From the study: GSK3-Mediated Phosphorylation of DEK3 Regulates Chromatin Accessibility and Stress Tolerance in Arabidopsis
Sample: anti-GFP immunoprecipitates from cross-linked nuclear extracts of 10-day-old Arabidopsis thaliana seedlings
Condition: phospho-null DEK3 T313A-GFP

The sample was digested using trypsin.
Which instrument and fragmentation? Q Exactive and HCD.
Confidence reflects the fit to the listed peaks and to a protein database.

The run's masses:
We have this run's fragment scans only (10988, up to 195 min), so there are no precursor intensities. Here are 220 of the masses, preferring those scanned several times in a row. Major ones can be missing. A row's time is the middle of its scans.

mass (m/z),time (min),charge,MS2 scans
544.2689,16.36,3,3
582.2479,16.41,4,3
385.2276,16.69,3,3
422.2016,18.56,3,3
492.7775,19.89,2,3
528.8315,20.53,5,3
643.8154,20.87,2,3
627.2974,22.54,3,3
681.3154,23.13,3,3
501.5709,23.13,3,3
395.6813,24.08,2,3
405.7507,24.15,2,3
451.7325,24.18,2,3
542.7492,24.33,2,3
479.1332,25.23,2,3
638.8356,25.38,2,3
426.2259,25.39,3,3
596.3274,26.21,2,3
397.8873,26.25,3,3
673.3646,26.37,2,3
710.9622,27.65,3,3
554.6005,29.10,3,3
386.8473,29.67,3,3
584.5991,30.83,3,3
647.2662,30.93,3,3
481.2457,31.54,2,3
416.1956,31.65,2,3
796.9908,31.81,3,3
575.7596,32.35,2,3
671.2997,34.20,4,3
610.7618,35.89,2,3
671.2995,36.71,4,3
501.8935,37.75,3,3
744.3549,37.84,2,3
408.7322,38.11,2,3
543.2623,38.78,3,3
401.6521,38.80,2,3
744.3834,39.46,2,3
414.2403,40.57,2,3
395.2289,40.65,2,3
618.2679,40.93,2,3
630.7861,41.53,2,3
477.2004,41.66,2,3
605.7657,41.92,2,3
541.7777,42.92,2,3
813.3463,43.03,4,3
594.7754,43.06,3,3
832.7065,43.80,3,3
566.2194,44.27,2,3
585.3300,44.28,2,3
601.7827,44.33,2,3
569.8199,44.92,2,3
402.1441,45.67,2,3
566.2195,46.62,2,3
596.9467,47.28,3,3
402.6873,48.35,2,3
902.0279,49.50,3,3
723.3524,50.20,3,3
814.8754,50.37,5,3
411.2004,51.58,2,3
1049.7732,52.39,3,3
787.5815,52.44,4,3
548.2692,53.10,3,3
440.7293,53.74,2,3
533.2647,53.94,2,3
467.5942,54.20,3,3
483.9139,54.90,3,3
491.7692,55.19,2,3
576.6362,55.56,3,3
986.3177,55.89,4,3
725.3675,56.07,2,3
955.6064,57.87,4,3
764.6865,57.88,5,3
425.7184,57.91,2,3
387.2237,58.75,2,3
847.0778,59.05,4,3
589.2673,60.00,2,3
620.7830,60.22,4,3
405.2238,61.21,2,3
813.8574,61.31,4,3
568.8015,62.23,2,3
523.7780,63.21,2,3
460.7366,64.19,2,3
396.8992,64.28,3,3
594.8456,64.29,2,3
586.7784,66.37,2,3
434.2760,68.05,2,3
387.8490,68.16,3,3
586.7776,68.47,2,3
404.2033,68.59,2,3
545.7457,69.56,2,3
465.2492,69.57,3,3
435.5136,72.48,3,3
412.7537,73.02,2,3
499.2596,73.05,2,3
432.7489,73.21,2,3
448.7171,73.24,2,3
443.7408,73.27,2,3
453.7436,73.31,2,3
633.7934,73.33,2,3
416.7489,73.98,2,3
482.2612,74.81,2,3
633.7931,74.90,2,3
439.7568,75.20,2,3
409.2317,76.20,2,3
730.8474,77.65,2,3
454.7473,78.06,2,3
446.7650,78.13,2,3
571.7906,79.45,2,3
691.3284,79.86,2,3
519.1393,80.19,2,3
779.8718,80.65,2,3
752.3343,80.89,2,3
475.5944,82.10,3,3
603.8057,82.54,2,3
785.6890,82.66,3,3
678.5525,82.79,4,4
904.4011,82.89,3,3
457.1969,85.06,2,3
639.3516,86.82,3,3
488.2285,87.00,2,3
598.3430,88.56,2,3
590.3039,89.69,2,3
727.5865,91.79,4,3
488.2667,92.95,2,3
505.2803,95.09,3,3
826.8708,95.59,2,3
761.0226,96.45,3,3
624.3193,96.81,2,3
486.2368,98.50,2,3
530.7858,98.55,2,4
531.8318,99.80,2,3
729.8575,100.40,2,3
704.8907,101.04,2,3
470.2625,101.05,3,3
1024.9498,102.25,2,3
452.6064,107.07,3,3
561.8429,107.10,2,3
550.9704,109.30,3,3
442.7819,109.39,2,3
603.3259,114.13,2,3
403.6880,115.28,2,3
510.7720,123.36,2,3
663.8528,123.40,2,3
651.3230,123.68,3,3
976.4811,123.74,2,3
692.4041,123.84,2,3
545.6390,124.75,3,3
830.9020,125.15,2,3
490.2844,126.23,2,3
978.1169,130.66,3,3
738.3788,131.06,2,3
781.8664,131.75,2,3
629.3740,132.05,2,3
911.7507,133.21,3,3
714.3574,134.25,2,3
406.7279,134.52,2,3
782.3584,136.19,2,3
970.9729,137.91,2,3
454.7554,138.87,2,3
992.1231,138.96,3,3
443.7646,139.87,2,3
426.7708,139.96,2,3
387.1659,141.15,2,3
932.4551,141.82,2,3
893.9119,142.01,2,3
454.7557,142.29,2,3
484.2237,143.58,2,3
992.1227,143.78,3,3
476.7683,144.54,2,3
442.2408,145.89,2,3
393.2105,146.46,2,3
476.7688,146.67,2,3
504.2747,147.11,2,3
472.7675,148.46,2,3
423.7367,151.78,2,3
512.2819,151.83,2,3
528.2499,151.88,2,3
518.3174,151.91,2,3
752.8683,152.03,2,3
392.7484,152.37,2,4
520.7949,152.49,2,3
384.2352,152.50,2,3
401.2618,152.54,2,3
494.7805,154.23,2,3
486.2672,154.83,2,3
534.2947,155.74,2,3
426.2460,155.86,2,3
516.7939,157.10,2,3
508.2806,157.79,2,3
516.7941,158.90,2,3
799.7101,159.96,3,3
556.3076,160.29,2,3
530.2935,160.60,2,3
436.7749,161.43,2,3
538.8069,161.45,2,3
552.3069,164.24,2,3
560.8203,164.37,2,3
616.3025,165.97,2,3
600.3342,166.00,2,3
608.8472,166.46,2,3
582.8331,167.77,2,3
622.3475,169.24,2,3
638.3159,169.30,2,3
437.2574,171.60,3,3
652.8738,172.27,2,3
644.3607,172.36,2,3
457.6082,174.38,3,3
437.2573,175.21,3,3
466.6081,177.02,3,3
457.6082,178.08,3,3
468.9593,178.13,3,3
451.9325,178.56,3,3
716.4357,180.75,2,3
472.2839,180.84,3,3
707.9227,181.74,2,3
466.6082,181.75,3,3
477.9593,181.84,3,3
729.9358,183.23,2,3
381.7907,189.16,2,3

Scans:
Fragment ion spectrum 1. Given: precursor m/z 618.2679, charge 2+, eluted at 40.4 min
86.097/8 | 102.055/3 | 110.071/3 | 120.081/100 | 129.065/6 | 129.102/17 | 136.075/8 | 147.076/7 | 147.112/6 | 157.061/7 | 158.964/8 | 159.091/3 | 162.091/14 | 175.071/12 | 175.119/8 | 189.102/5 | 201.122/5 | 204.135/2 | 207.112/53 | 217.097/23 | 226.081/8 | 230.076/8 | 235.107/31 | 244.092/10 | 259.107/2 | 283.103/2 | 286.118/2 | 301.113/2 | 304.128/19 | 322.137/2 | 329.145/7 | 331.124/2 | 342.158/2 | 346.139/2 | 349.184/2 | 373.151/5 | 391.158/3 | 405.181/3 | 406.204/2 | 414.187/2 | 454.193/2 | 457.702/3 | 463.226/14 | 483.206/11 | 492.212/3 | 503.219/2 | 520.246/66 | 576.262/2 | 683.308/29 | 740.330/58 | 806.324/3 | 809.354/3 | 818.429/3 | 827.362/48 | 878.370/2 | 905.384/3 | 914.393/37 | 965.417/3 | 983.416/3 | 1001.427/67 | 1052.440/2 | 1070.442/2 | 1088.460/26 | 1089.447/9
Possible sequences: {"FSSSSGYGGGSSR": 0.99}
Peak labels: [(175.119, "y1+"), (349.184, "y3+"), (406.204, "y4+"), (463.226, "y5+"), (520.246, "y6+"), (683.308, "y7+"), (342.158, "y7++"), (740.330, "y8+"), (827.362, "y9+"), (414.187, "y9++"), (914.393, "y10+"), (457.702, "y10++"), (1001.427, "y11+"), (1088.460, "y12+"), (235.107, "b2+"), (322.137, "b3+"), (503.219, "y6-NH3+"), (809.354, "y9-H2O+"), (405.181, "y9-H2O++"), (983.416, "y11-H2O+"), (492.212, "y11-H2O++"), (1070.442, "y12-H2O+"), (217.097, "b2-H2O+"), (304.128, "b3-H2O+"), (391.158, "b4-H2O+"), (207.112, "a2+"), (147.076, "int. SS-CO"), (157.061, "int. SS-H2O"), (175.071, "int. SS"), (120.081, "imm F"), (136.075, "imm Y")]

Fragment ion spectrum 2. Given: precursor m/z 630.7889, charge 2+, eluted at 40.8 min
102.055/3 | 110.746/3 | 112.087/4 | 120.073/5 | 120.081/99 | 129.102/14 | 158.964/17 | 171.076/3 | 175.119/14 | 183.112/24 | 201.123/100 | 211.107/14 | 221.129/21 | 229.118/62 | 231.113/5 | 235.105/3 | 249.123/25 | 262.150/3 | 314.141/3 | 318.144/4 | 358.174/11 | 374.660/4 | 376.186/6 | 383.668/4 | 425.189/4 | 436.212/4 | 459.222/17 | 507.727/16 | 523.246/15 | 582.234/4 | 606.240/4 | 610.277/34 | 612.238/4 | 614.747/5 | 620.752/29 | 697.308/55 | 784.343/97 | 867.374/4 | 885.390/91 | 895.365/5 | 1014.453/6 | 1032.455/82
Possible sequences: {"EVFTSSSSSSSR": 0.99}
Peak labels: [(175.119, "y1+"), (262.150, "y2+"), (436.212, "y4+"), (523.246, "y5+"), (610.277, "y6+"), (697.308, "y7+"), (784.343, "y8+"), (885.390, "y9+"), (1032.455, "y10+"), (229.118, "b2+"), (376.186, "b3+"), (383.668, "y8-H2O++"), (867.374, "y9-H2O+"), (1014.453, "y10-H2O+"), (507.727, "y10-H2O++"), (211.107, "b2-H2O+"), (358.174, "b3-H2O+"), (459.222, "b4-H2O+"), (102.055, "a1+"), (201.123, "a2+"), (221.129, "int. FT-CO"), (231.113, "int. FT-H2O"), (249.123, "int. FT"), (112.087, "imm R-NH3"), (120.081, "imm F")]

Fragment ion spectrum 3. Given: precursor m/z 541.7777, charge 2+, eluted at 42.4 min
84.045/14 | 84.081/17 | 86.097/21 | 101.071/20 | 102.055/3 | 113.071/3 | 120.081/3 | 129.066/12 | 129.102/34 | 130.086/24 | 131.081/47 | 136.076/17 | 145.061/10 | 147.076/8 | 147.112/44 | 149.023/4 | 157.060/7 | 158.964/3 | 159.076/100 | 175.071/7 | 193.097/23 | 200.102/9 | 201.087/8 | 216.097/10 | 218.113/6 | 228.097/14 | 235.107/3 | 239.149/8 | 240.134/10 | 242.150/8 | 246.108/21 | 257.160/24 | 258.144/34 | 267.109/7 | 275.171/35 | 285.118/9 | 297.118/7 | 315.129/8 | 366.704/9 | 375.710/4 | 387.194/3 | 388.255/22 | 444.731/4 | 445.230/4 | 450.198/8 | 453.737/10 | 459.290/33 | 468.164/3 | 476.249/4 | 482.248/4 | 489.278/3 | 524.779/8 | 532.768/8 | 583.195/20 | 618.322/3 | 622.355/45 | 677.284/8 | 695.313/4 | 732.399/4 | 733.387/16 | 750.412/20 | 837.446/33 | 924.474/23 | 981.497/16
Possible sequences: {"TGSSQYAIQK": 0.99}
Source protein: Histone H1.2 (At2g30620, P26569) (or a close relative)
Peak labels: [(147.112, "y1+"), (275.171, "y2+"), (388.255, "y3+"), (459.290, "y4+"), (622.355, "y5+"), (750.412, "y6+"), (375.710, "y6++"), (837.446, "y7+"), (924.474, "y8+"), (981.497, "y9+"), (159.076, "b2+"), (246.108, "b3+"), (129.102, "y1-H2O+"), (130.086, "y1-NH3+"), (257.160, "y2-H2O+"), (258.144, "y2-NH3+"), (733.387, "y6-NH3+"), (453.737, "y8-H2O++"), (482.248, "y9-H2O++"), (228.097, "b3-H2O+"), (315.129, "b4-H2O+"), (677.284, "b7-H2O+"), (131.081, "a2+"), (218.113, "a3+"), (532.768, "precursor-H2O++"), (145.061, "int. GS"), (147.076, "int. SS-CO"), (157.060, "int. SS-H2O"), (175.071, "int. SS"), (216.097, "int. SQ"), (235.107, "int. YA"), (242.150, "int. IQ"), (450.198, "int. SQYA"), (476.249, "int. QYAI"), (84.045, "imm Q-NH3"), (84.081, "imm K-NH3"), (86.097, "imm L/I"), (101.071, "imm Q"), (136.076, "imm Y")]

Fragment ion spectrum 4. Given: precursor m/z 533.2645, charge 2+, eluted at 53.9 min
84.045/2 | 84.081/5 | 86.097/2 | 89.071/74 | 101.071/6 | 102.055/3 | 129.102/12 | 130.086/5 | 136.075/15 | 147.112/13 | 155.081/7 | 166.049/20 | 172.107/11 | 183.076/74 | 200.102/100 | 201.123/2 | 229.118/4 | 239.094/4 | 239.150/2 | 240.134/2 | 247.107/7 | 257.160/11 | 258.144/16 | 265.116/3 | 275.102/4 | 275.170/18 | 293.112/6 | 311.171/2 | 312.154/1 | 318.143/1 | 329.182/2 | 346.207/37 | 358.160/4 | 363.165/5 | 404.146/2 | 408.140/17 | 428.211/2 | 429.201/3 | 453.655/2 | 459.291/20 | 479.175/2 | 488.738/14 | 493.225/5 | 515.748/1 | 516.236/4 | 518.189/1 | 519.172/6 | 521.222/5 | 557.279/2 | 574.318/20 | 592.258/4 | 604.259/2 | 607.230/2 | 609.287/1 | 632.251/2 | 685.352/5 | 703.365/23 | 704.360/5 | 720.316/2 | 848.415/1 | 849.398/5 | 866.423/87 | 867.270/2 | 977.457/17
Possible sequences: {"AQYEDIAQK": 0.99}
Peak labels: [(147.112, "y1+"), (275.170, "y2+"), (346.207, "y3+"), (459.291, "y4+"), (574.318, "y5+"), (703.365, "y6+"), (866.423, "y7+"), (200.102, "b2+"), (363.165, "b3+"), (607.230, "b5+"), (720.316, "b6+"), (129.102, "y1-H2O+"), (130.086, "y1-NH3+"), (257.160, "y2-H2O+"), (258.144, "y2-NH3+"), (329.182, "y3-NH3+"), (685.352, "y6-H2O+"), (848.415, "y7-H2O+"), (849.398, "y7-NH3+"), (977.457, "y8-NH3+"), (488.738, "y8-H2O++"), (183.076, "b2-NH3+"), (172.107, "a2+"), (201.123, "int. DI-CO"), (229.118, "int. DI"), (265.116, "int. YE-CO"), (275.102, "int. YE-H2O"), (293.112, "int. YE"), (358.160, "int. EDI"), (408.140, "int. YED"), (428.211, "int. DIAQ"), (521.222, "int. YEDI"), (84.045, "imm E-H2O"), (84.081, "imm K-NH3"), (86.097, "imm L/I"), (101.071, "imm Q"), (102.055, "imm E"), (136.075, "imm Y")]

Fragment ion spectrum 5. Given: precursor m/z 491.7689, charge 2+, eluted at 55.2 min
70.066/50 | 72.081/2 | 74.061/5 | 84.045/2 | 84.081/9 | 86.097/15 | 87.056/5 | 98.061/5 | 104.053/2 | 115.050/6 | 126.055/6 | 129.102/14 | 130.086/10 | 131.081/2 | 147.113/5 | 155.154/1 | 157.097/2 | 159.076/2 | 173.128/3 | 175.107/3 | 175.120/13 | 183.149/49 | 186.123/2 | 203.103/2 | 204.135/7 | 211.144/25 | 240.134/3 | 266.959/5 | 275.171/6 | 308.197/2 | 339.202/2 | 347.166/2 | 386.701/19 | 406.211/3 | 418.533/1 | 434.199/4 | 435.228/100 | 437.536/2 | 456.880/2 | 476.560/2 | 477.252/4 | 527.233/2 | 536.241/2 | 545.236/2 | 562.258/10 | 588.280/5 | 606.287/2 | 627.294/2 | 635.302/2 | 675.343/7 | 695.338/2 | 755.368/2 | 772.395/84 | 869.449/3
Possible sequences: {"LPPIQSGDR": 0.99}
Source protein: Small ribosomal subunit protein bS18c (rps18, P56807)
Peak labels: [(175.120, "y1+"), (347.166, "y3+"), (434.199, "y4+"), (562.258, "y5+"), (675.343, "y6+"), (772.395, "y7+"), (386.701, "y7++"), (869.449, "y8+"), (435.228, "y8++"), (211.144, "b2+"), (308.197, "b3+"), (545.236, "y5-NH3+"), (755.368, "y7-NH3+"), (183.149, "a2+"), (339.202, "int. PIQ"), (70.066, "imm P"), (84.045, "imm Q-NH3"), (86.097, "imm L/I")]

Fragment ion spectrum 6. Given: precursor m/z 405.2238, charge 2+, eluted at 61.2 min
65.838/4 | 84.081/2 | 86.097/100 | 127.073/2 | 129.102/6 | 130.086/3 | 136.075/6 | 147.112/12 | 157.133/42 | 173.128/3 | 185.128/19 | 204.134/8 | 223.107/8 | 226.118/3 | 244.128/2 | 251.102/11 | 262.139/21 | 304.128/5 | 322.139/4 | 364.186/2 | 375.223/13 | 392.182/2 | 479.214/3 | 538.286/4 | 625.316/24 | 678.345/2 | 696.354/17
Possible sequences: {"LASYLDK": 0.99}
Peak labels: [(147.112, "y1+"), (262.139, "y2+"), (375.223, "y3+"), (538.286, "y4+"), (625.316, "y5+"), (696.354, "y6+"), (185.128, "b2+"), (129.102, "y1-H2O+"), (130.086, "y1-NH3+"), (244.128, "y2-H2O+"), (678.345, "y6-H2O+"), (157.133, "a2+"), (223.107, "int. SY-CO"), (251.102, "int. SY"), (304.128, "int. ASY-H2O"), (322.139, "int. ASY"), (364.186, "int. SYL"), (392.182, "int. YLD"), (479.214, "int. SYLD"), (84.081, "imm K-NH3"), (86.097, "imm L/I"), (136.075, "imm Y")]

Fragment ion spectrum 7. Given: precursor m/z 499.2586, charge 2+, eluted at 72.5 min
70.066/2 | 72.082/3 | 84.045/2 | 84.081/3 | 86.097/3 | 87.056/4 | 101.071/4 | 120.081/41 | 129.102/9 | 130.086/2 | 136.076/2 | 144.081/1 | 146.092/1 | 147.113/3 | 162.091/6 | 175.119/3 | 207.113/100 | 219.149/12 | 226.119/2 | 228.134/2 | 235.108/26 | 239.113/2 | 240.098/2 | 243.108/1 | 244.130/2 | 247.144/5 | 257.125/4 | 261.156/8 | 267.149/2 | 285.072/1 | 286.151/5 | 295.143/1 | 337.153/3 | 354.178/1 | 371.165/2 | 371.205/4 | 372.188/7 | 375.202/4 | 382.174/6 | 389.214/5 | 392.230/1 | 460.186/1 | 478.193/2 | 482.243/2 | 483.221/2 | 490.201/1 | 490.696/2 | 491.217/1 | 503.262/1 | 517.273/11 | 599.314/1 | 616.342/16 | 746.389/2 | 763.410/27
Possible sequences: {"SFFVQQNK": 0.99}
Source protein: Large ribosomal subunit protein bL32c (rpl32, P61847)
Peak labels: [(147.113, "y1+"), (261.156, "y2+"), (389.214, "y3+"), (517.273, "y4+"), (616.342, "y5+"), (763.410, "y6+"), (235.108, "b2+"), (382.174, "b3+"), (129.102, "y1-H2O+"), (130.086, "y1-NH3+"), (244.130, "y2-NH3+"), (371.205, "y3-H2O+"), (372.188, "y3-NH3+"), (599.314, "y5-NH3+"), (746.389, "y6-NH3+"), (207.113, "a2+"), (354.178, "a3+"), (219.149, "int. FV-CO"), (228.134, "int. VQ"), (243.108, "int. QN"), (247.144, "int. FV"), (257.125, "int. QQ"), (267.149, "int. FF-CO"), (295.143, "int. FF"), (371.165, "int. QQN"), (375.202, "int. FVQ"), (503.262, "int. FVQQ"), (72.082, "imm V"), (84.045, "imm Q-NH3"), (84.081, "imm K-NH3"), (87.056, "imm N"), (101.071, "imm Q"), (120.081, "imm F")]

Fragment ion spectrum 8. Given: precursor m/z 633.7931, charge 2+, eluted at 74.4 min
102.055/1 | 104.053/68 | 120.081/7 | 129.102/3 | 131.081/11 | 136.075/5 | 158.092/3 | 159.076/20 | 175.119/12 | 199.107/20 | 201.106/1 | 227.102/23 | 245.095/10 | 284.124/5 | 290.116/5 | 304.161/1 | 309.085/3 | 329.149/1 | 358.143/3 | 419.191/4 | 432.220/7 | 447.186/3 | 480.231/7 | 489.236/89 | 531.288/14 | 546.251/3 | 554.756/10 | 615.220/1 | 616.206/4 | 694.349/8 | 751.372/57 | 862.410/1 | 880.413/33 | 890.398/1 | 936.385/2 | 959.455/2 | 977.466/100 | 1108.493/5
Possible sequences: {"SAMPEGYVQER": 0.99}
Source protein: Green fluorescent protein (GFP, P42212, Aequorea victoria)
Peak labels: [(175.119, "y1+"), (304.161, "y2+"), (432.220, "y3+"), (531.288, "y4+"), (694.349, "y5+"), (751.372, "y6+"), (880.413, "y7+"), (977.466, "y8+"), (489.236, "y8++"), (554.756, "y9++"), (159.076, "b2+"), (290.116, "b3+"), (158.092, "y1-NH3+"), (862.410, "y7-H2O+"), (959.455, "y8-H2O+"), (480.231, "y8-H2O++"), (131.081, "a2+"), (199.107, "int. PE-CO"), (227.102, "int. PE"), (284.124, "int. PEG"), (358.143, "int. MPE"), (447.186, "int. PEGY"), (546.251, "int. PEGYV"), (102.055, "imm E"), (104.053, "imm M"), (136.075, "imm Y")]

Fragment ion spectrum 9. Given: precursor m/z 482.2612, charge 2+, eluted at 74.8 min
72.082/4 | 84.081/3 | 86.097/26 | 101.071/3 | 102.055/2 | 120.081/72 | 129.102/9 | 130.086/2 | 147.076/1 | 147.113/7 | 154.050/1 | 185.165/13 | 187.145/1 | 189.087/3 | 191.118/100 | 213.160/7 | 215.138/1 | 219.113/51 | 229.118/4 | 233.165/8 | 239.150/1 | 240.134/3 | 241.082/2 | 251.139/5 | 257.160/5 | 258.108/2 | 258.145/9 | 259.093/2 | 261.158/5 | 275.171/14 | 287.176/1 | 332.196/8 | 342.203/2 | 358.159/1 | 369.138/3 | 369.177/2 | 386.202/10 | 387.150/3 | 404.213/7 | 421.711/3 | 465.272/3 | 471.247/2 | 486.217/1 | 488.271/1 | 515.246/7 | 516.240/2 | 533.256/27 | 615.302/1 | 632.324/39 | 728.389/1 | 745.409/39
Possible sequences: {"AFLVEEQK": 0.99}
Source protein: Large ribosomal subunit protein eL34y (RPL34B, Q9FE65) (or a close relative)
Peak labels: [(147.113, "y1+"), (275.171, "y2+"), (404.213, "y3+"), (533.256, "y4+"), (632.324, "y5+"), (745.409, "y6+"), (219.113, "b2+"), (332.196, "b3+"), (129.102, "y1-H2O+"), (130.086, "y1-NH3+"), (257.160, "y2-H2O+"), (258.145, "y2-NH3+"), (386.202, "y3-H2O+"), (515.246, "y4-H2O+"), (615.302, "y5-NH3+"), (728.389, "y6-NH3+"), (191.118, "a2+"), (185.165, "int. LV-CO"), (213.160, "int. LV"), (229.118, "int. VE"), (233.165, "int. FL-CO"), (241.082, "int. EE-H2O"), (258.108, "int. EQ"), (259.093, "int. EE"), (261.158, "int. FL"), (342.203, "int. LVE"), (358.159, "int. VEE"), (369.138, "int. EEQ-H2O"), (387.150, "int. EEQ"), (471.247, "int. LVEE"), (486.217, "int. VEEQ"), (72.082, "imm V"), (84.081, "imm K-NH3"), (86.097, "imm L/I"), (101.071, "imm Q"), (102.055, "imm E"), (120.081, "imm F")]

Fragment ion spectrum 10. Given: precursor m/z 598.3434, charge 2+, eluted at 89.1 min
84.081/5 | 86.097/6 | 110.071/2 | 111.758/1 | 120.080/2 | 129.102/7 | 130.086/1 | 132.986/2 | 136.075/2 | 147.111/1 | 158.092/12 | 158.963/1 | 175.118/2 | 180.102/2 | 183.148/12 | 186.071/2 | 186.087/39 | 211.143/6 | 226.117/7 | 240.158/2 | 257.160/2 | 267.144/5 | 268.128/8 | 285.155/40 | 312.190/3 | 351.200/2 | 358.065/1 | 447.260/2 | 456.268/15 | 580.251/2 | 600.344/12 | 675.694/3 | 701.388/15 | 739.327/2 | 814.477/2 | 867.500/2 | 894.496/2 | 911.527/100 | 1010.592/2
Possible sequences: {"NAVPITPTLNR": 0.99}
Source protein: Alpha-S2-casein (CSN1S2, P02663, Bos taurus), a common contaminant
Peak labels: [(175.118, "y1+"), (600.344, "y5+"), (701.388, "y6+"), (351.200, "y6++"), (814.477, "y7+"), (911.527, "y8+"), (456.268, "y8++"), (1010.592, "y9+"), (186.087, "b2+"), (285.155, "b3+"), (894.496, "y8-NH3+"), (447.260, "y8-H2O++"), (267.144, "b3-H2O+"), (268.128, "b3-NH3+"), (158.092, "a2+"), (257.160, "a3+"), (183.148, "int. PI-CO"), (211.143, "int. PI"), (312.190, "int. PIT"), (86.097, "imm L/I")]

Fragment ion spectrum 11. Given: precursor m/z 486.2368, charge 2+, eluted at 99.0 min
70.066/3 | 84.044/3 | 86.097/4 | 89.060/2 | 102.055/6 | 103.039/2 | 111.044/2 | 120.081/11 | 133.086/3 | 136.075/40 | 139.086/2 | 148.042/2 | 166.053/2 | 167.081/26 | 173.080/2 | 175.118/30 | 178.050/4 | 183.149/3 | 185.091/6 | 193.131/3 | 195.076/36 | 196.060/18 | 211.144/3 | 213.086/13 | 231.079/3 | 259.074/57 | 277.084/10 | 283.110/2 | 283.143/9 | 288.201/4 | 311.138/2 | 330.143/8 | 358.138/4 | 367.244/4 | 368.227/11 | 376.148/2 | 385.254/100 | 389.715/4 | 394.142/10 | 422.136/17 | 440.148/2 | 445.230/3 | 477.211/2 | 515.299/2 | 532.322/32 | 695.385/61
Possible sequences: {"EM[+15.9949]YFPIR": 0.99}
Source protein: Large ribosomal subunit protein uL29z (RPL35A, Q9SF53) (or a close relative)
Peak labels: [(175.118, "y1+"), (288.201, "y2+"), (385.254, "y3+"), (532.322, "y4+"), (695.385, "y5+"), (277.084, "b2+"), (440.148, "b3+"), (367.244, "y3-H2O+"), (368.227, "y3-NH3+"), (515.299, "y4-NH3+"), (213.086, "b2-CH4SO+"), (259.074, "b2-H2O+"), (376.148, "b3-CH4SO+"), (422.136, "b3-H2O+"), (102.055, "a1+"), (183.149, "int. PI-CO"), (211.144, "int. PI"), (283.143, "int. YF-CO"), (311.138, "int. YF"), (70.066, "imm P"), (84.044, "imm E-H2O"), (86.097, "imm L/I"), (120.081, "imm F"), (136.075, "imm Y")]

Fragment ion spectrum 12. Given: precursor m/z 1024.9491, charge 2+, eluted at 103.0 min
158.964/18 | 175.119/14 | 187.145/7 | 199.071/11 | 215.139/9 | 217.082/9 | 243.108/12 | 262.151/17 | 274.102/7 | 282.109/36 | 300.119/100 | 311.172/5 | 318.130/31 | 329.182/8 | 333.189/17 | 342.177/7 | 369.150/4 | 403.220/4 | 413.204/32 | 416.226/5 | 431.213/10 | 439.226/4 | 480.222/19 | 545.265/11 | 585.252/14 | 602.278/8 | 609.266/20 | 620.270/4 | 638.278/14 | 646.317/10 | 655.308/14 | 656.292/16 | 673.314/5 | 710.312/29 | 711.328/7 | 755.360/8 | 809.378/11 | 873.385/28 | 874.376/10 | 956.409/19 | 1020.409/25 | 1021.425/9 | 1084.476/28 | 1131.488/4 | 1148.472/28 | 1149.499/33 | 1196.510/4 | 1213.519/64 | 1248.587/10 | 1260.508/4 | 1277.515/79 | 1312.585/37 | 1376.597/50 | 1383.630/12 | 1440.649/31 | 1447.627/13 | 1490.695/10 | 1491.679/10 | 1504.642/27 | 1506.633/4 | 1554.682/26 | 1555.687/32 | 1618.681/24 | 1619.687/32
Possible sequences: {"DTTLNGAVEQM[+15.9949]YTEM[+15.9949]ASR": 0.99}
Source protein: Large ribosomal subunit protein eL20y (RPL18AB, P51418) (or a close relative)
Peak labels: [(175.119, "y1+"), (262.151, "y2+"), (333.189, "y3+"), (480.222, "y4+"), (609.266, "y5+"), (710.312, "y6+"), (873.385, "y7+"), (1020.409, "y8+"), (1148.472, "y9+"), (1277.515, "y10+"), (1376.597, "y11+"), (1447.627, "y12+"), (1504.642, "y13+"), (1618.681, "y14+"), (217.082, "b2+"), (318.130, "b3+"), (431.213, "b4+"), (602.278, "b6+"), (673.314, "b7+"), (416.226, "y4-CH4SO+"), (545.265, "y5-CH4SO+"), (646.317, "y6-CH4SO+"), (809.378, "y7-CH4SO+"), (956.409, "y8-CH4SO+"), (1084.476, "y9-CH4SO+"), (1213.519, "y10-CH4SO+"), (1312.585, "y11-CH4SO+"), (1383.630, "y12-CH4SO+"), (1440.649, "y13-CH4SO+"), (1554.682, "y14-CH4SO+"), (199.071, "b2-H2O+"), (300.119, "b3-H2O+"), (413.204, "b4-H2O+"), (585.252, "b6-NH3+"), (655.308, "b7-H2O+"), (656.292, "b7-NH3+"), (755.360, "b8-NH3+"), (403.220, "a4+"), (187.145, "int. TL-CO"), (215.139, "int. TL"), (243.108, "int. NGA"), (311.172, "int. TLN-H2O"), (329.182, "int. TLN"), (342.177, "int. NGAV"), (1555.687, "y14-CH4SO+ isotope"), (1619.687, "y14+ isotope")]

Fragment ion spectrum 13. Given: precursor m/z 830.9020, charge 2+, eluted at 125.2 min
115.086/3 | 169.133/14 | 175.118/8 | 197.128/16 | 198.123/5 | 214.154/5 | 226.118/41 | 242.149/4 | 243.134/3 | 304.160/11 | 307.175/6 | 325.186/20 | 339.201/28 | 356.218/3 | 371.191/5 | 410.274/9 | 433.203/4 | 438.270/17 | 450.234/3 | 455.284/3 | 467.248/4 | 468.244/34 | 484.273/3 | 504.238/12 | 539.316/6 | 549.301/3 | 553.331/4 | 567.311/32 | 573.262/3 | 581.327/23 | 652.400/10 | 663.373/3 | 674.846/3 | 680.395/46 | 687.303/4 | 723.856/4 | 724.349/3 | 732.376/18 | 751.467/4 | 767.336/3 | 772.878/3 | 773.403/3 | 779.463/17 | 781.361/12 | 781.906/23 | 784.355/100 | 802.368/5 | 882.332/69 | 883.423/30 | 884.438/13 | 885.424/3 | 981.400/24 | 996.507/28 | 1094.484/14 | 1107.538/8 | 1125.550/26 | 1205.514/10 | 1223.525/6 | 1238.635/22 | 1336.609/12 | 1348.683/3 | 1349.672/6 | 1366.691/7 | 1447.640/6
Possible sequences: {"VPQLEIVPNS[+79.9663]AEER": 0.98}
Source protein: Alpha-S1-casein (CSN1S1, P02662, Bos taurus), a common contaminant
Peak labels: [(175.118, "y1+"), (304.160, "y2+"), (433.203, "y3+"), (504.238, "y4+"), (882.332, "y7+"), (981.400, "y8+"), (1094.484, "y9+"), (1223.525, "y10+"), (1336.609, "y11+"), (781.361, "y13++"), (197.128, "b2+"), (325.186, "b3+"), (438.270, "b4+"), (567.311, "b5+"), (680.395, "b6+"), (779.463, "b7+"), (573.262, "y5-H3PO4+"), (687.303, "y6-H3PO4+"), (784.355, "y7-H3PO4+"), (883.423, "y8-H3PO4+"), (996.507, "y9-H3PO4+"), (1125.550, "y10-H3PO4+"), (1205.514, "y10-H2O+"), (1238.635, "y11-H3PO4+"), (1366.691, "y12-H3PO4+"), (1447.640, "y12-NH3+"), (732.376, "y13-H3PO4++"), (307.175, "b3-H2O+"), (549.301, "b5-H2O+"), (663.373, "b6-NH3+"), (169.133, "a2+"), (410.274, "a4+"), (539.316, "a5+"), (652.400, "a6+"), (751.467, "a7+"), (781.906, "precursor-H3PO4++"), (198.123, "int. PQ-CO"), (214.154, "int. QL-CO"), (226.118, "int. PQ"), (242.149, "int. QL"), (243.134, "int. LE"), (339.201, "int. PQL"), (356.218, "int. LEI"), (371.191, "int. QLE"), (455.284, "int. LEIV"), (468.244, "int. PQLE"), (484.273, "int. QLEI"), (581.327, "int. PQLEI")]

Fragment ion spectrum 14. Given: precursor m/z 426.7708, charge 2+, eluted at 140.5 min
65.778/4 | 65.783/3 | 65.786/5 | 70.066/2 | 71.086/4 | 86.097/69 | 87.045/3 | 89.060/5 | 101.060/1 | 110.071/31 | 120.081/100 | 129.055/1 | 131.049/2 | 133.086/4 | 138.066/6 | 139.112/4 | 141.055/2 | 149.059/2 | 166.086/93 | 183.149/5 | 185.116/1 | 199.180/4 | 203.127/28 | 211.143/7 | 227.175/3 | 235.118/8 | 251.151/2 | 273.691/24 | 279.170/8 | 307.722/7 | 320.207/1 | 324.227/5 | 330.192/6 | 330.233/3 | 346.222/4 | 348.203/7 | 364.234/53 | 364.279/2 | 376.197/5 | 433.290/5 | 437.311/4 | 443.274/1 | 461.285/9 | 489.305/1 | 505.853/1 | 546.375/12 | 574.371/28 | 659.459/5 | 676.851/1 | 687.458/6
Possible sequences: {"LLHPILF": 0.90}
Source protein: DEK domain-containing chromatin-associated protein 3 (DEK3, Q9SUA1)
Peak labels: [(166.086, "y1+"), (279.170, "y2+"), (489.305, "y4+"), (227.175, "b2+"), (364.234, "b3+"), (461.285, "b4+"), (574.371, "b5+"), (687.458, "b6+"), (346.222, "b3-H2O+"), (443.274, "b4-H2O+"), (199.180, "a2+"), (433.290, "a4+"), (546.375, "a5+"), (659.459, "a6+"), (183.149, "int. PI-CO"), (211.143, "int. PI"), (235.118, "int. HP"), (251.151, "int. LH"), (324.227, "int. PIL"), (348.203, "int. LHP"), (70.066, "imm P"), (86.097, "imm L/I"), (110.071, "imm H"), (120.081, "imm F")]

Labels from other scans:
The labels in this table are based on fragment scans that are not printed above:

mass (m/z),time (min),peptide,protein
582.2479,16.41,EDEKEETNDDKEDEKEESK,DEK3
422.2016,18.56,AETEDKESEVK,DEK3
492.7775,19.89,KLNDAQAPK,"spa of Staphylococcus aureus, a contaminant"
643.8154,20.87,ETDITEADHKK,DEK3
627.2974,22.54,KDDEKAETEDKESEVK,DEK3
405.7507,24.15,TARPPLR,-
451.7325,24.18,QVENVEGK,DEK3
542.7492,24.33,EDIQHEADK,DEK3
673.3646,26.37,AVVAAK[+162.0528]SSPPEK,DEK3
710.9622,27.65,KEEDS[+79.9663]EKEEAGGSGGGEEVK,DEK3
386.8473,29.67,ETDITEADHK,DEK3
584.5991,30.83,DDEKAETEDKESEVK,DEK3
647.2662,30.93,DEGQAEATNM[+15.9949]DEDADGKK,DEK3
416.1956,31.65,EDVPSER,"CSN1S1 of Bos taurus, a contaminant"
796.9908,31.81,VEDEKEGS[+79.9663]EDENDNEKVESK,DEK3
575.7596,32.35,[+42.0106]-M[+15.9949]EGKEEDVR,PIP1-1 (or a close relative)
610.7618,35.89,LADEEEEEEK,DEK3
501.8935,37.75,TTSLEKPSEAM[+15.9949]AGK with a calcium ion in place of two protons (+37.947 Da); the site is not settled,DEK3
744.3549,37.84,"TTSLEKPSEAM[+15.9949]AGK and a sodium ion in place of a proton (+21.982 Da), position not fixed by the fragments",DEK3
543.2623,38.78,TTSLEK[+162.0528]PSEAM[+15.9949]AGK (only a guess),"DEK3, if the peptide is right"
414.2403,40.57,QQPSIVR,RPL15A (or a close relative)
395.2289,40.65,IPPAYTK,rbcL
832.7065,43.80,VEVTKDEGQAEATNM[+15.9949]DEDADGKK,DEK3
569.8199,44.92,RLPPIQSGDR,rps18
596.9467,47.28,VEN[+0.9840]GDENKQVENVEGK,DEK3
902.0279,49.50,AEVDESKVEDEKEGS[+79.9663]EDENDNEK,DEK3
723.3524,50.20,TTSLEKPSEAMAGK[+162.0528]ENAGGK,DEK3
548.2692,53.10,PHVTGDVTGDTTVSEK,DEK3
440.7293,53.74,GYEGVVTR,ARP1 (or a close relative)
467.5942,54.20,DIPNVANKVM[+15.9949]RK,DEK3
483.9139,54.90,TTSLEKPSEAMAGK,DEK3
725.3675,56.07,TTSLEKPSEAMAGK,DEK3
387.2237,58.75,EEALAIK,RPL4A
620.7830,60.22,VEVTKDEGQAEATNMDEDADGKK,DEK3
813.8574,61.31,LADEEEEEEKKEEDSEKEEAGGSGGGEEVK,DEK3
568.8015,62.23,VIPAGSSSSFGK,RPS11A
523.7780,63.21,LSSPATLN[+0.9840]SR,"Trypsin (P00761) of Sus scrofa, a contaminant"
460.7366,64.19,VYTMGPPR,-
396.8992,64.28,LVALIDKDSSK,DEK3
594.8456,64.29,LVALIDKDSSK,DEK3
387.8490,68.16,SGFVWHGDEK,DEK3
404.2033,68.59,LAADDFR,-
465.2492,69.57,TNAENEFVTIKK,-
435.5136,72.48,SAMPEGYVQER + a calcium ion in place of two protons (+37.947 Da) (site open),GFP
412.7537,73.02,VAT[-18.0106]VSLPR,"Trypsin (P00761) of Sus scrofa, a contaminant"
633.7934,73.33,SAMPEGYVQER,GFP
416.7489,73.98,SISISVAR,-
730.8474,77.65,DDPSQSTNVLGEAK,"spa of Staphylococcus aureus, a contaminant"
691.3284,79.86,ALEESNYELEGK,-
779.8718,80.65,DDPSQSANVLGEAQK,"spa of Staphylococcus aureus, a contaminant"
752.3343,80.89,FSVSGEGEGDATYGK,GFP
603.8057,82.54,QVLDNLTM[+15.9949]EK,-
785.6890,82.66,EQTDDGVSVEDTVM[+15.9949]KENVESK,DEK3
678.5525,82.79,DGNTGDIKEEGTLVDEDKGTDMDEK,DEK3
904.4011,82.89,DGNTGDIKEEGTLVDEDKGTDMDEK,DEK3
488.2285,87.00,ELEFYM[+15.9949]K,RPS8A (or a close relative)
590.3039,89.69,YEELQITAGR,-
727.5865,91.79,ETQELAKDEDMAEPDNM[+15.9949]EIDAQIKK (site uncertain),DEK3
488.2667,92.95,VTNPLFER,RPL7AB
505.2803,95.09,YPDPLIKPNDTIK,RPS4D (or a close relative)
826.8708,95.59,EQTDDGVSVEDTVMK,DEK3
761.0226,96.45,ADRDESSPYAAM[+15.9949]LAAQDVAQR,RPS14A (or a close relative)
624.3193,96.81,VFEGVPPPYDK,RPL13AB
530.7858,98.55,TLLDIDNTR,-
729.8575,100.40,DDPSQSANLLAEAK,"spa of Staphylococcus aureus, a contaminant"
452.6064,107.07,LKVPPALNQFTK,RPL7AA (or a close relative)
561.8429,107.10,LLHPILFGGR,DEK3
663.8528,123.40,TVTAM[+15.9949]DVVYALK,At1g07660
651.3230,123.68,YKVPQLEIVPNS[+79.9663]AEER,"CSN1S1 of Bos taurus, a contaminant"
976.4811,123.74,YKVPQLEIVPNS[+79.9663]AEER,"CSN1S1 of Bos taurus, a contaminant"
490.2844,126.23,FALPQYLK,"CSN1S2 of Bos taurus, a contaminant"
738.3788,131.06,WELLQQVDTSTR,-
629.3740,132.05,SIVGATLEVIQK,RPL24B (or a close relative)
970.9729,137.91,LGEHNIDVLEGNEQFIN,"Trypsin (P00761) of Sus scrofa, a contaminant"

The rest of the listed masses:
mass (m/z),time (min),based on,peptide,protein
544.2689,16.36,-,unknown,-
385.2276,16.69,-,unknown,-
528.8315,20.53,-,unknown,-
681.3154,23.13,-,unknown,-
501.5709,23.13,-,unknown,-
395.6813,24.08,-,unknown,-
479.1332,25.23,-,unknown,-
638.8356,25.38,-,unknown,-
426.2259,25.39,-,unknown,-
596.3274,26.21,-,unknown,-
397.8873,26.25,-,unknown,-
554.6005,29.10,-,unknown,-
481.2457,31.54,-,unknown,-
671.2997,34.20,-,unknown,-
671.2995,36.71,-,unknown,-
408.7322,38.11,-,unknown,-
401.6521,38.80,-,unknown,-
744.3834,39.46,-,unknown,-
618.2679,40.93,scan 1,FSSSSGYGGGSSR,-
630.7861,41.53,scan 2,EVFTSSSSSSSR,-
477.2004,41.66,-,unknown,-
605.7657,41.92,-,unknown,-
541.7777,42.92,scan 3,TGSSQYAIQK,At2g30620 (or a close relative)
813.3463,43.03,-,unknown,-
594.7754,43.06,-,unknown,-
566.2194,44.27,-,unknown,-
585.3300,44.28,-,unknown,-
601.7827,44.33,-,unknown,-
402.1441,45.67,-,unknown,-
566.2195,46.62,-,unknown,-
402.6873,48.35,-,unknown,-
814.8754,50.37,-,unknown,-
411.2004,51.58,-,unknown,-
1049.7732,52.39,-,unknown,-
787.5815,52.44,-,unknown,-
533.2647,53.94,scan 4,AQYEDIAQK,-
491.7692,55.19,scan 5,LPPIQSGDR,rps18
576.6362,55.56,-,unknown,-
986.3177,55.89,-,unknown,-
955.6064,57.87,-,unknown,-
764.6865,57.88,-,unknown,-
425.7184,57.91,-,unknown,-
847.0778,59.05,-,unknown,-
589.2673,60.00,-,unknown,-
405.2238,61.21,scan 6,LASYLDK,-
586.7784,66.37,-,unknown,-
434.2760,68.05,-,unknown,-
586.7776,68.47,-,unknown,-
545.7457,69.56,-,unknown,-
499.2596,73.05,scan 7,SFFVQQNK,rpl32
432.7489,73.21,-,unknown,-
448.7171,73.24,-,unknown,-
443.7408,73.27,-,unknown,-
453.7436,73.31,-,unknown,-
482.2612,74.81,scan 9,AFLVEEQK,RPL34B (or a close relative)
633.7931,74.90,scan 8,SAMPEGYVQER,GFP
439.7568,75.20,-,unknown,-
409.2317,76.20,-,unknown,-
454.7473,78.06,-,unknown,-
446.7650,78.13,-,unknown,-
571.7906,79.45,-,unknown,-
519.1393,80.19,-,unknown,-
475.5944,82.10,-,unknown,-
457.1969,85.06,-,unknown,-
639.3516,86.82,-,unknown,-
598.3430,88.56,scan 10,NAVPITPTLNR,"CSN1S2 of Bos taurus, a contaminant"
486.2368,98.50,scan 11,EM[+15.9949]YFPIR,RPL35A (or a close relative)
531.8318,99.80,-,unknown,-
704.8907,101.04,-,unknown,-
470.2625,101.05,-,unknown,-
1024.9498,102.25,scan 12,DTTLNGAVEQM[+15.9949]YTEM[+15.9949]ASR,RPL18AB (or a close relative)
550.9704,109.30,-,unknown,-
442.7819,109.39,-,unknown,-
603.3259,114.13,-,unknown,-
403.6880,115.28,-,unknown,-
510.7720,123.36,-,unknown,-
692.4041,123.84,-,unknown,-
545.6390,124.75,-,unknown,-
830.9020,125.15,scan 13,VPQLEIVPNS[+79.9663]AEER,"CSN1S1 of Bos taurus, a contaminant"
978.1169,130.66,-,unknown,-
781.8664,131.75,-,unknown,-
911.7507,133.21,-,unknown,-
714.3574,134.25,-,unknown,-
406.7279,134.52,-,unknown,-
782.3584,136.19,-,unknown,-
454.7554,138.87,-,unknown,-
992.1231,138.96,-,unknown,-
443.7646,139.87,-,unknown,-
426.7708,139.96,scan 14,LLHPILF,DEK3
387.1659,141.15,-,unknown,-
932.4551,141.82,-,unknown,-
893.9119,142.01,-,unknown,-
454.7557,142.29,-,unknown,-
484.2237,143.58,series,"likely a PEG-type polymer or detergent, one of a series 44.026 Da apart in neutral mass",-
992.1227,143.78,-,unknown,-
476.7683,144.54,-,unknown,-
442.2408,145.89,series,"likely a PEG-type polymer or detergent, one of a series 44.026 Da apart in neutral mass",-
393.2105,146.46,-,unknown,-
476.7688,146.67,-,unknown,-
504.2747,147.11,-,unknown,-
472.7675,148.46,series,"likely a PEG-type polymer or detergent, one of a series 44.026 Da apart in neutral mass",-
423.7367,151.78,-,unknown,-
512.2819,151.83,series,"likely a PEG-type polymer or detergent, one of a series 44.026 Da apart in neutral mass",-
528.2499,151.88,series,"likely a PEG-type polymer or detergent, one of a series 44.026 Da apart in neutral mass",-
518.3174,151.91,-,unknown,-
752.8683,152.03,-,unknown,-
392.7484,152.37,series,"likely a PEG-type polymer or detergent, one of a series 44.026 Da apart in neutral mass",-
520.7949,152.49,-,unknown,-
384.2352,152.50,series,"likely a PEG-type polymer or detergent, one of a series 44.026 Da apart in neutral mass",-
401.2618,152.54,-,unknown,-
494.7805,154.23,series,"likely a PEG-type polymer or detergent, one of a series 44.026 Da apart in neutral mass",-
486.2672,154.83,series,"likely a PEG-type polymer or detergent, one of a series 44.026 Da apart in neutral mass",-
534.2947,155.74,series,"likely a PEG-type polymer or detergent, one of a series 44.026 Da apart in neutral mass",-
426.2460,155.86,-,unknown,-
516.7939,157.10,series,"likely a PEG-type polymer or detergent, one of a series 44.026 Da apart in neutral mass",-
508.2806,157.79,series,"likely a PEG-type polymer or detergent, one of a series 44.026 Da apart in neutral mass",-
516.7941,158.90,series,"likely a PEG-type polymer or detergent, one of a series 44.026 Da apart in neutral mass",-
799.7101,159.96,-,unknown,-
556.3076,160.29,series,"likely a PEG-type polymer or detergent, one of a series 44.026 Da apart in neutral mass",-
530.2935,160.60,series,"likely a PEG-type polymer or detergent, one of a series 44.026 Da apart in neutral mass",-
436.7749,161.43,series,"likely a PEG-type polymer or detergent, one of a series 44.026 Da apart in neutral mass",-
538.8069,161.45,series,"likely a PEG-type polymer or detergent, one of a series 44.026 Da apart in neutral mass",-
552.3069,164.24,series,"likely a PEG-type polymer or detergent, one of a series 44.026 Da apart in neutral mass",-
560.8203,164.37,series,"likely a PEG-type polymer or detergent, one of a series 44.026 Da apart in neutral mass",-
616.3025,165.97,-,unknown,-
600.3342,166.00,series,"likely a PEG-type polymer or detergent, one of a series 44.026 Da apart in neutral mass",-
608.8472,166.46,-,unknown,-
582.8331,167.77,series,"likely a PEG-type polymer or detergent, one of a series 44.026 Da apart in neutral mass",-
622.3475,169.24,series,"likely a PEG-type polymer or detergent, one of a series 44.026 Da apart in neutral mass",-
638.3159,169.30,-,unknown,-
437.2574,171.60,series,"likely a PEG-type polymer or detergent, one of a series 44.026 Da apart in neutral mass",-
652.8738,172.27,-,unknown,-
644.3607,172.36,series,"likely a PEG-type polymer or detergent, one of a series 44.026 Da apart in neutral mass",-
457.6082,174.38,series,"likely a PEG-type polymer or detergent, one of a series 44.026 Da apart in neutral mass",-
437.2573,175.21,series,"likely a PEG-type polymer or detergent, one of a series 44.026 Da apart in neutral mass",-
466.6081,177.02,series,"likely a PEG-type polymer or detergent, one of a series 44.026 Da apart in neutral mass",-
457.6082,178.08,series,"likely a PEG-type polymer or detergent, one of a series 44.026 Da apart in neutral mass",-
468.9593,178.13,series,"likely a PEG-type polymer or detergent, one of a series 44.026 Da apart in neutral mass",-
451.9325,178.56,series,"likely a PEG-type polymer or detergent, one of a series 44.026 Da apart in neutral mass",-
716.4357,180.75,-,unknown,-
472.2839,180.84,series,"likely a PEG-type polymer or detergent, one of a series 44.026 Da apart in neutral mass",-
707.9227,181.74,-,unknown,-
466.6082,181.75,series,"likely a PEG-type polymer or detergent, one of a series 44.026 Da apart in neutral mass",-
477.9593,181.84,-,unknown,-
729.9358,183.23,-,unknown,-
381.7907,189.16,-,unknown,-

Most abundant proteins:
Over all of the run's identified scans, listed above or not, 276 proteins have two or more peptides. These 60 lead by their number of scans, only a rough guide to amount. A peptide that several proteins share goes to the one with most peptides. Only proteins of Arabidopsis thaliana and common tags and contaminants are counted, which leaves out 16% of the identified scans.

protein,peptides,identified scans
"DEK domain-containing chromatin-associated protein 3 (DEK3, Q9SUA1)",151,930
"Trypsin (P00761, Sus scrofa), a common contaminant",24,145
"Green fluorescent protein (GFP, P42212, Aequorea victoria)",14,126
"Immunoglobulin G-binding protein A (spa, P38507, Staphylococcus aureus), a common contaminant",44,120
"Large ribosomal subunit protein uL3z (ARP1, P17094)",25,48
"Sister chromatid cohesion protein PDS5 homolog A (PDS5A, B6EUB3)",30,38
"Cytochrome c (CYCS, P62894, Bos taurus), a common contaminant",15,33
"Nucleolin 1 (NUCL1, Q9FVQ1)",19,28
"Large ribosomal subunit protein eL8z (RPL7AA, P49692)",15,28
"Ribulose bisphosphate carboxylase large chain (rbcL, O03042)",16,27
"Large ribosomal subunit protein uL23y (RPL23AB, Q9M3C3) (or a close relative)",12,27
"Histone H4 (At1g07660, P59259)",7,26
"Small ribosomal subunit protein eS4x (RPS4D, Q8VYK6)",14,25
"Histone H1.2 (At2g30620, P26569)",11,25
"Large ribosomal subunit protein uL4z (RPL4A, Q9SF40)",17,24
"Putative DNA-binding protein At1g48610 (At1g48610, Q94AD1)",15,24
"Large ribosomal subunit protein eL6y (RPL6B, Q9C9C6) (or a close relative)",14,22
"Large ribosomal subunit protein eL15z (RPL15A, O23515) (or a close relative)",10,22
"DEK domain-containing chromatin-associated protein 4 (DEK4, F4K4Y5)",17,21
"Large ribosomal subunit protein eL13z (RPL13B, P41127)",11,21
"Large ribosomal subunit protein uL29z (RPL35A, Q9SF53)",9,21
"Alpha-S1-casein (CSN1S1, P02662, Bos taurus), a common contaminant",8,21
"Large ribosomal subunit protein eL20y (RPL18AB, P51418)",9,20
"Small ribosomal subunit protein eS6y (RPS6B, P51430)",14,19
"Small ribosomal subunit protein eS8z (RPS8A, Q93VG5)",11,19
"Small ribosomal subunit protein eS17z (RPS17A, P49205) (or a close relative)",9,19
"Glycine-rich protein 3 (GRP3, Q9SL15)",2,19
"Large ribosomal subunit protein eL18x (RPL18C, Q940B0)",12,18
"Large ribosomal subunit protein uL16z (RPL10A, Q93VT9)",10,17
"Large ribosomal subunit protein uL24z (RPL26A, P51414)",10,17
"Beta-lactoglobulin (LGB, P02754, Bos taurus), a common contaminant",9,17
"Large ribosomal subunit protein uL18z (RPL5A, Q8LBI1)",10,16
"Histone H2B.6 (H2B, O23629)",8,16
"Large ribosomal subunit protein eL36x (RPL36C, Q9LZ57)",8,16
"Small ribosomal subunit protein eS1z (RPS3AA, Q9CAV0)",10,15
"Small ribosomal subunit protein uS11z (RPS14A, Q9SIH0)",7,15
"Large ribosomal subunit protein uL3c (RPL3A, Q9SKX4)",12,14
"Large ribosomal subunit protein uL2cz/uL2cy (rpl2-A, P56791)",11,14
"Large ribosomal subunit protein cL37 (PSRP5, Q9LER7)",8,14
"PWWP domain-containing protein 3 (PDP3, Q9FNE4)",13,13
"Small ribosomal subunit protein uS4z (RPS9B, Q9LXG1)",10,13
"Large ribosomal subunit protein uL13z (RPL13AA, Q9SFU1)",9,13
"Large ribosomal subunit protein uL2z (RPL8A, P46286)",9,13
"Small ribosomal subunit protein bS20c (RPS20, Q9ASV6)",8,13
"Alpha-S2-casein (CSN1S2, P02663, Bos taurus), a common contaminant",8,13
"Large ribosomal subunit protein bL28c (RPL28, O22795)",7,13
"Large ribosomal subunit protein eL33w (RPL35AA, Q9LMK0) (or a close relative)",3,13
"Structural maintenance of chromosomes protein 1 (SMC1, Q6Q1P4)",12,12
"Large ribosomal subunit protein eL24y (RPL24B, P38666)",9,12
"Small ribosomal subunit protein uS17z (RPS11A, P16181)",7,12
"Histone H1.1 (At1g06760, P26568)",7,12
"Large ribosomal subunit protein uL6z/uL6y (RPL9B, P49209)",7,12
"Small ribosomal subunit protein uS15z (RPS13A, P59223)",6,12
"Large ribosomal subunit protein eL32y (RPL32B, Q9FHG2)",5,12
"Nucleolar protein 56 (At1g56110, A0A178WNA8)",10,11
"Small ribosomal subunit protein eS25y (RPS25B, Q9SIK2)",7,11
"DNA/RNA-binding protein Alba-like domain-containing protein (AN1_LOCUS6637, A0A654EPD5)",7,11
"Large ribosomal subunit protein eL27x (RPL27C, P51419)",5,11
"Albumin (ALB, P02769, Bos taurus), a common contaminant",9,10
"Elongation factor 1-alpha 1 (A1, P0DH99)",8,10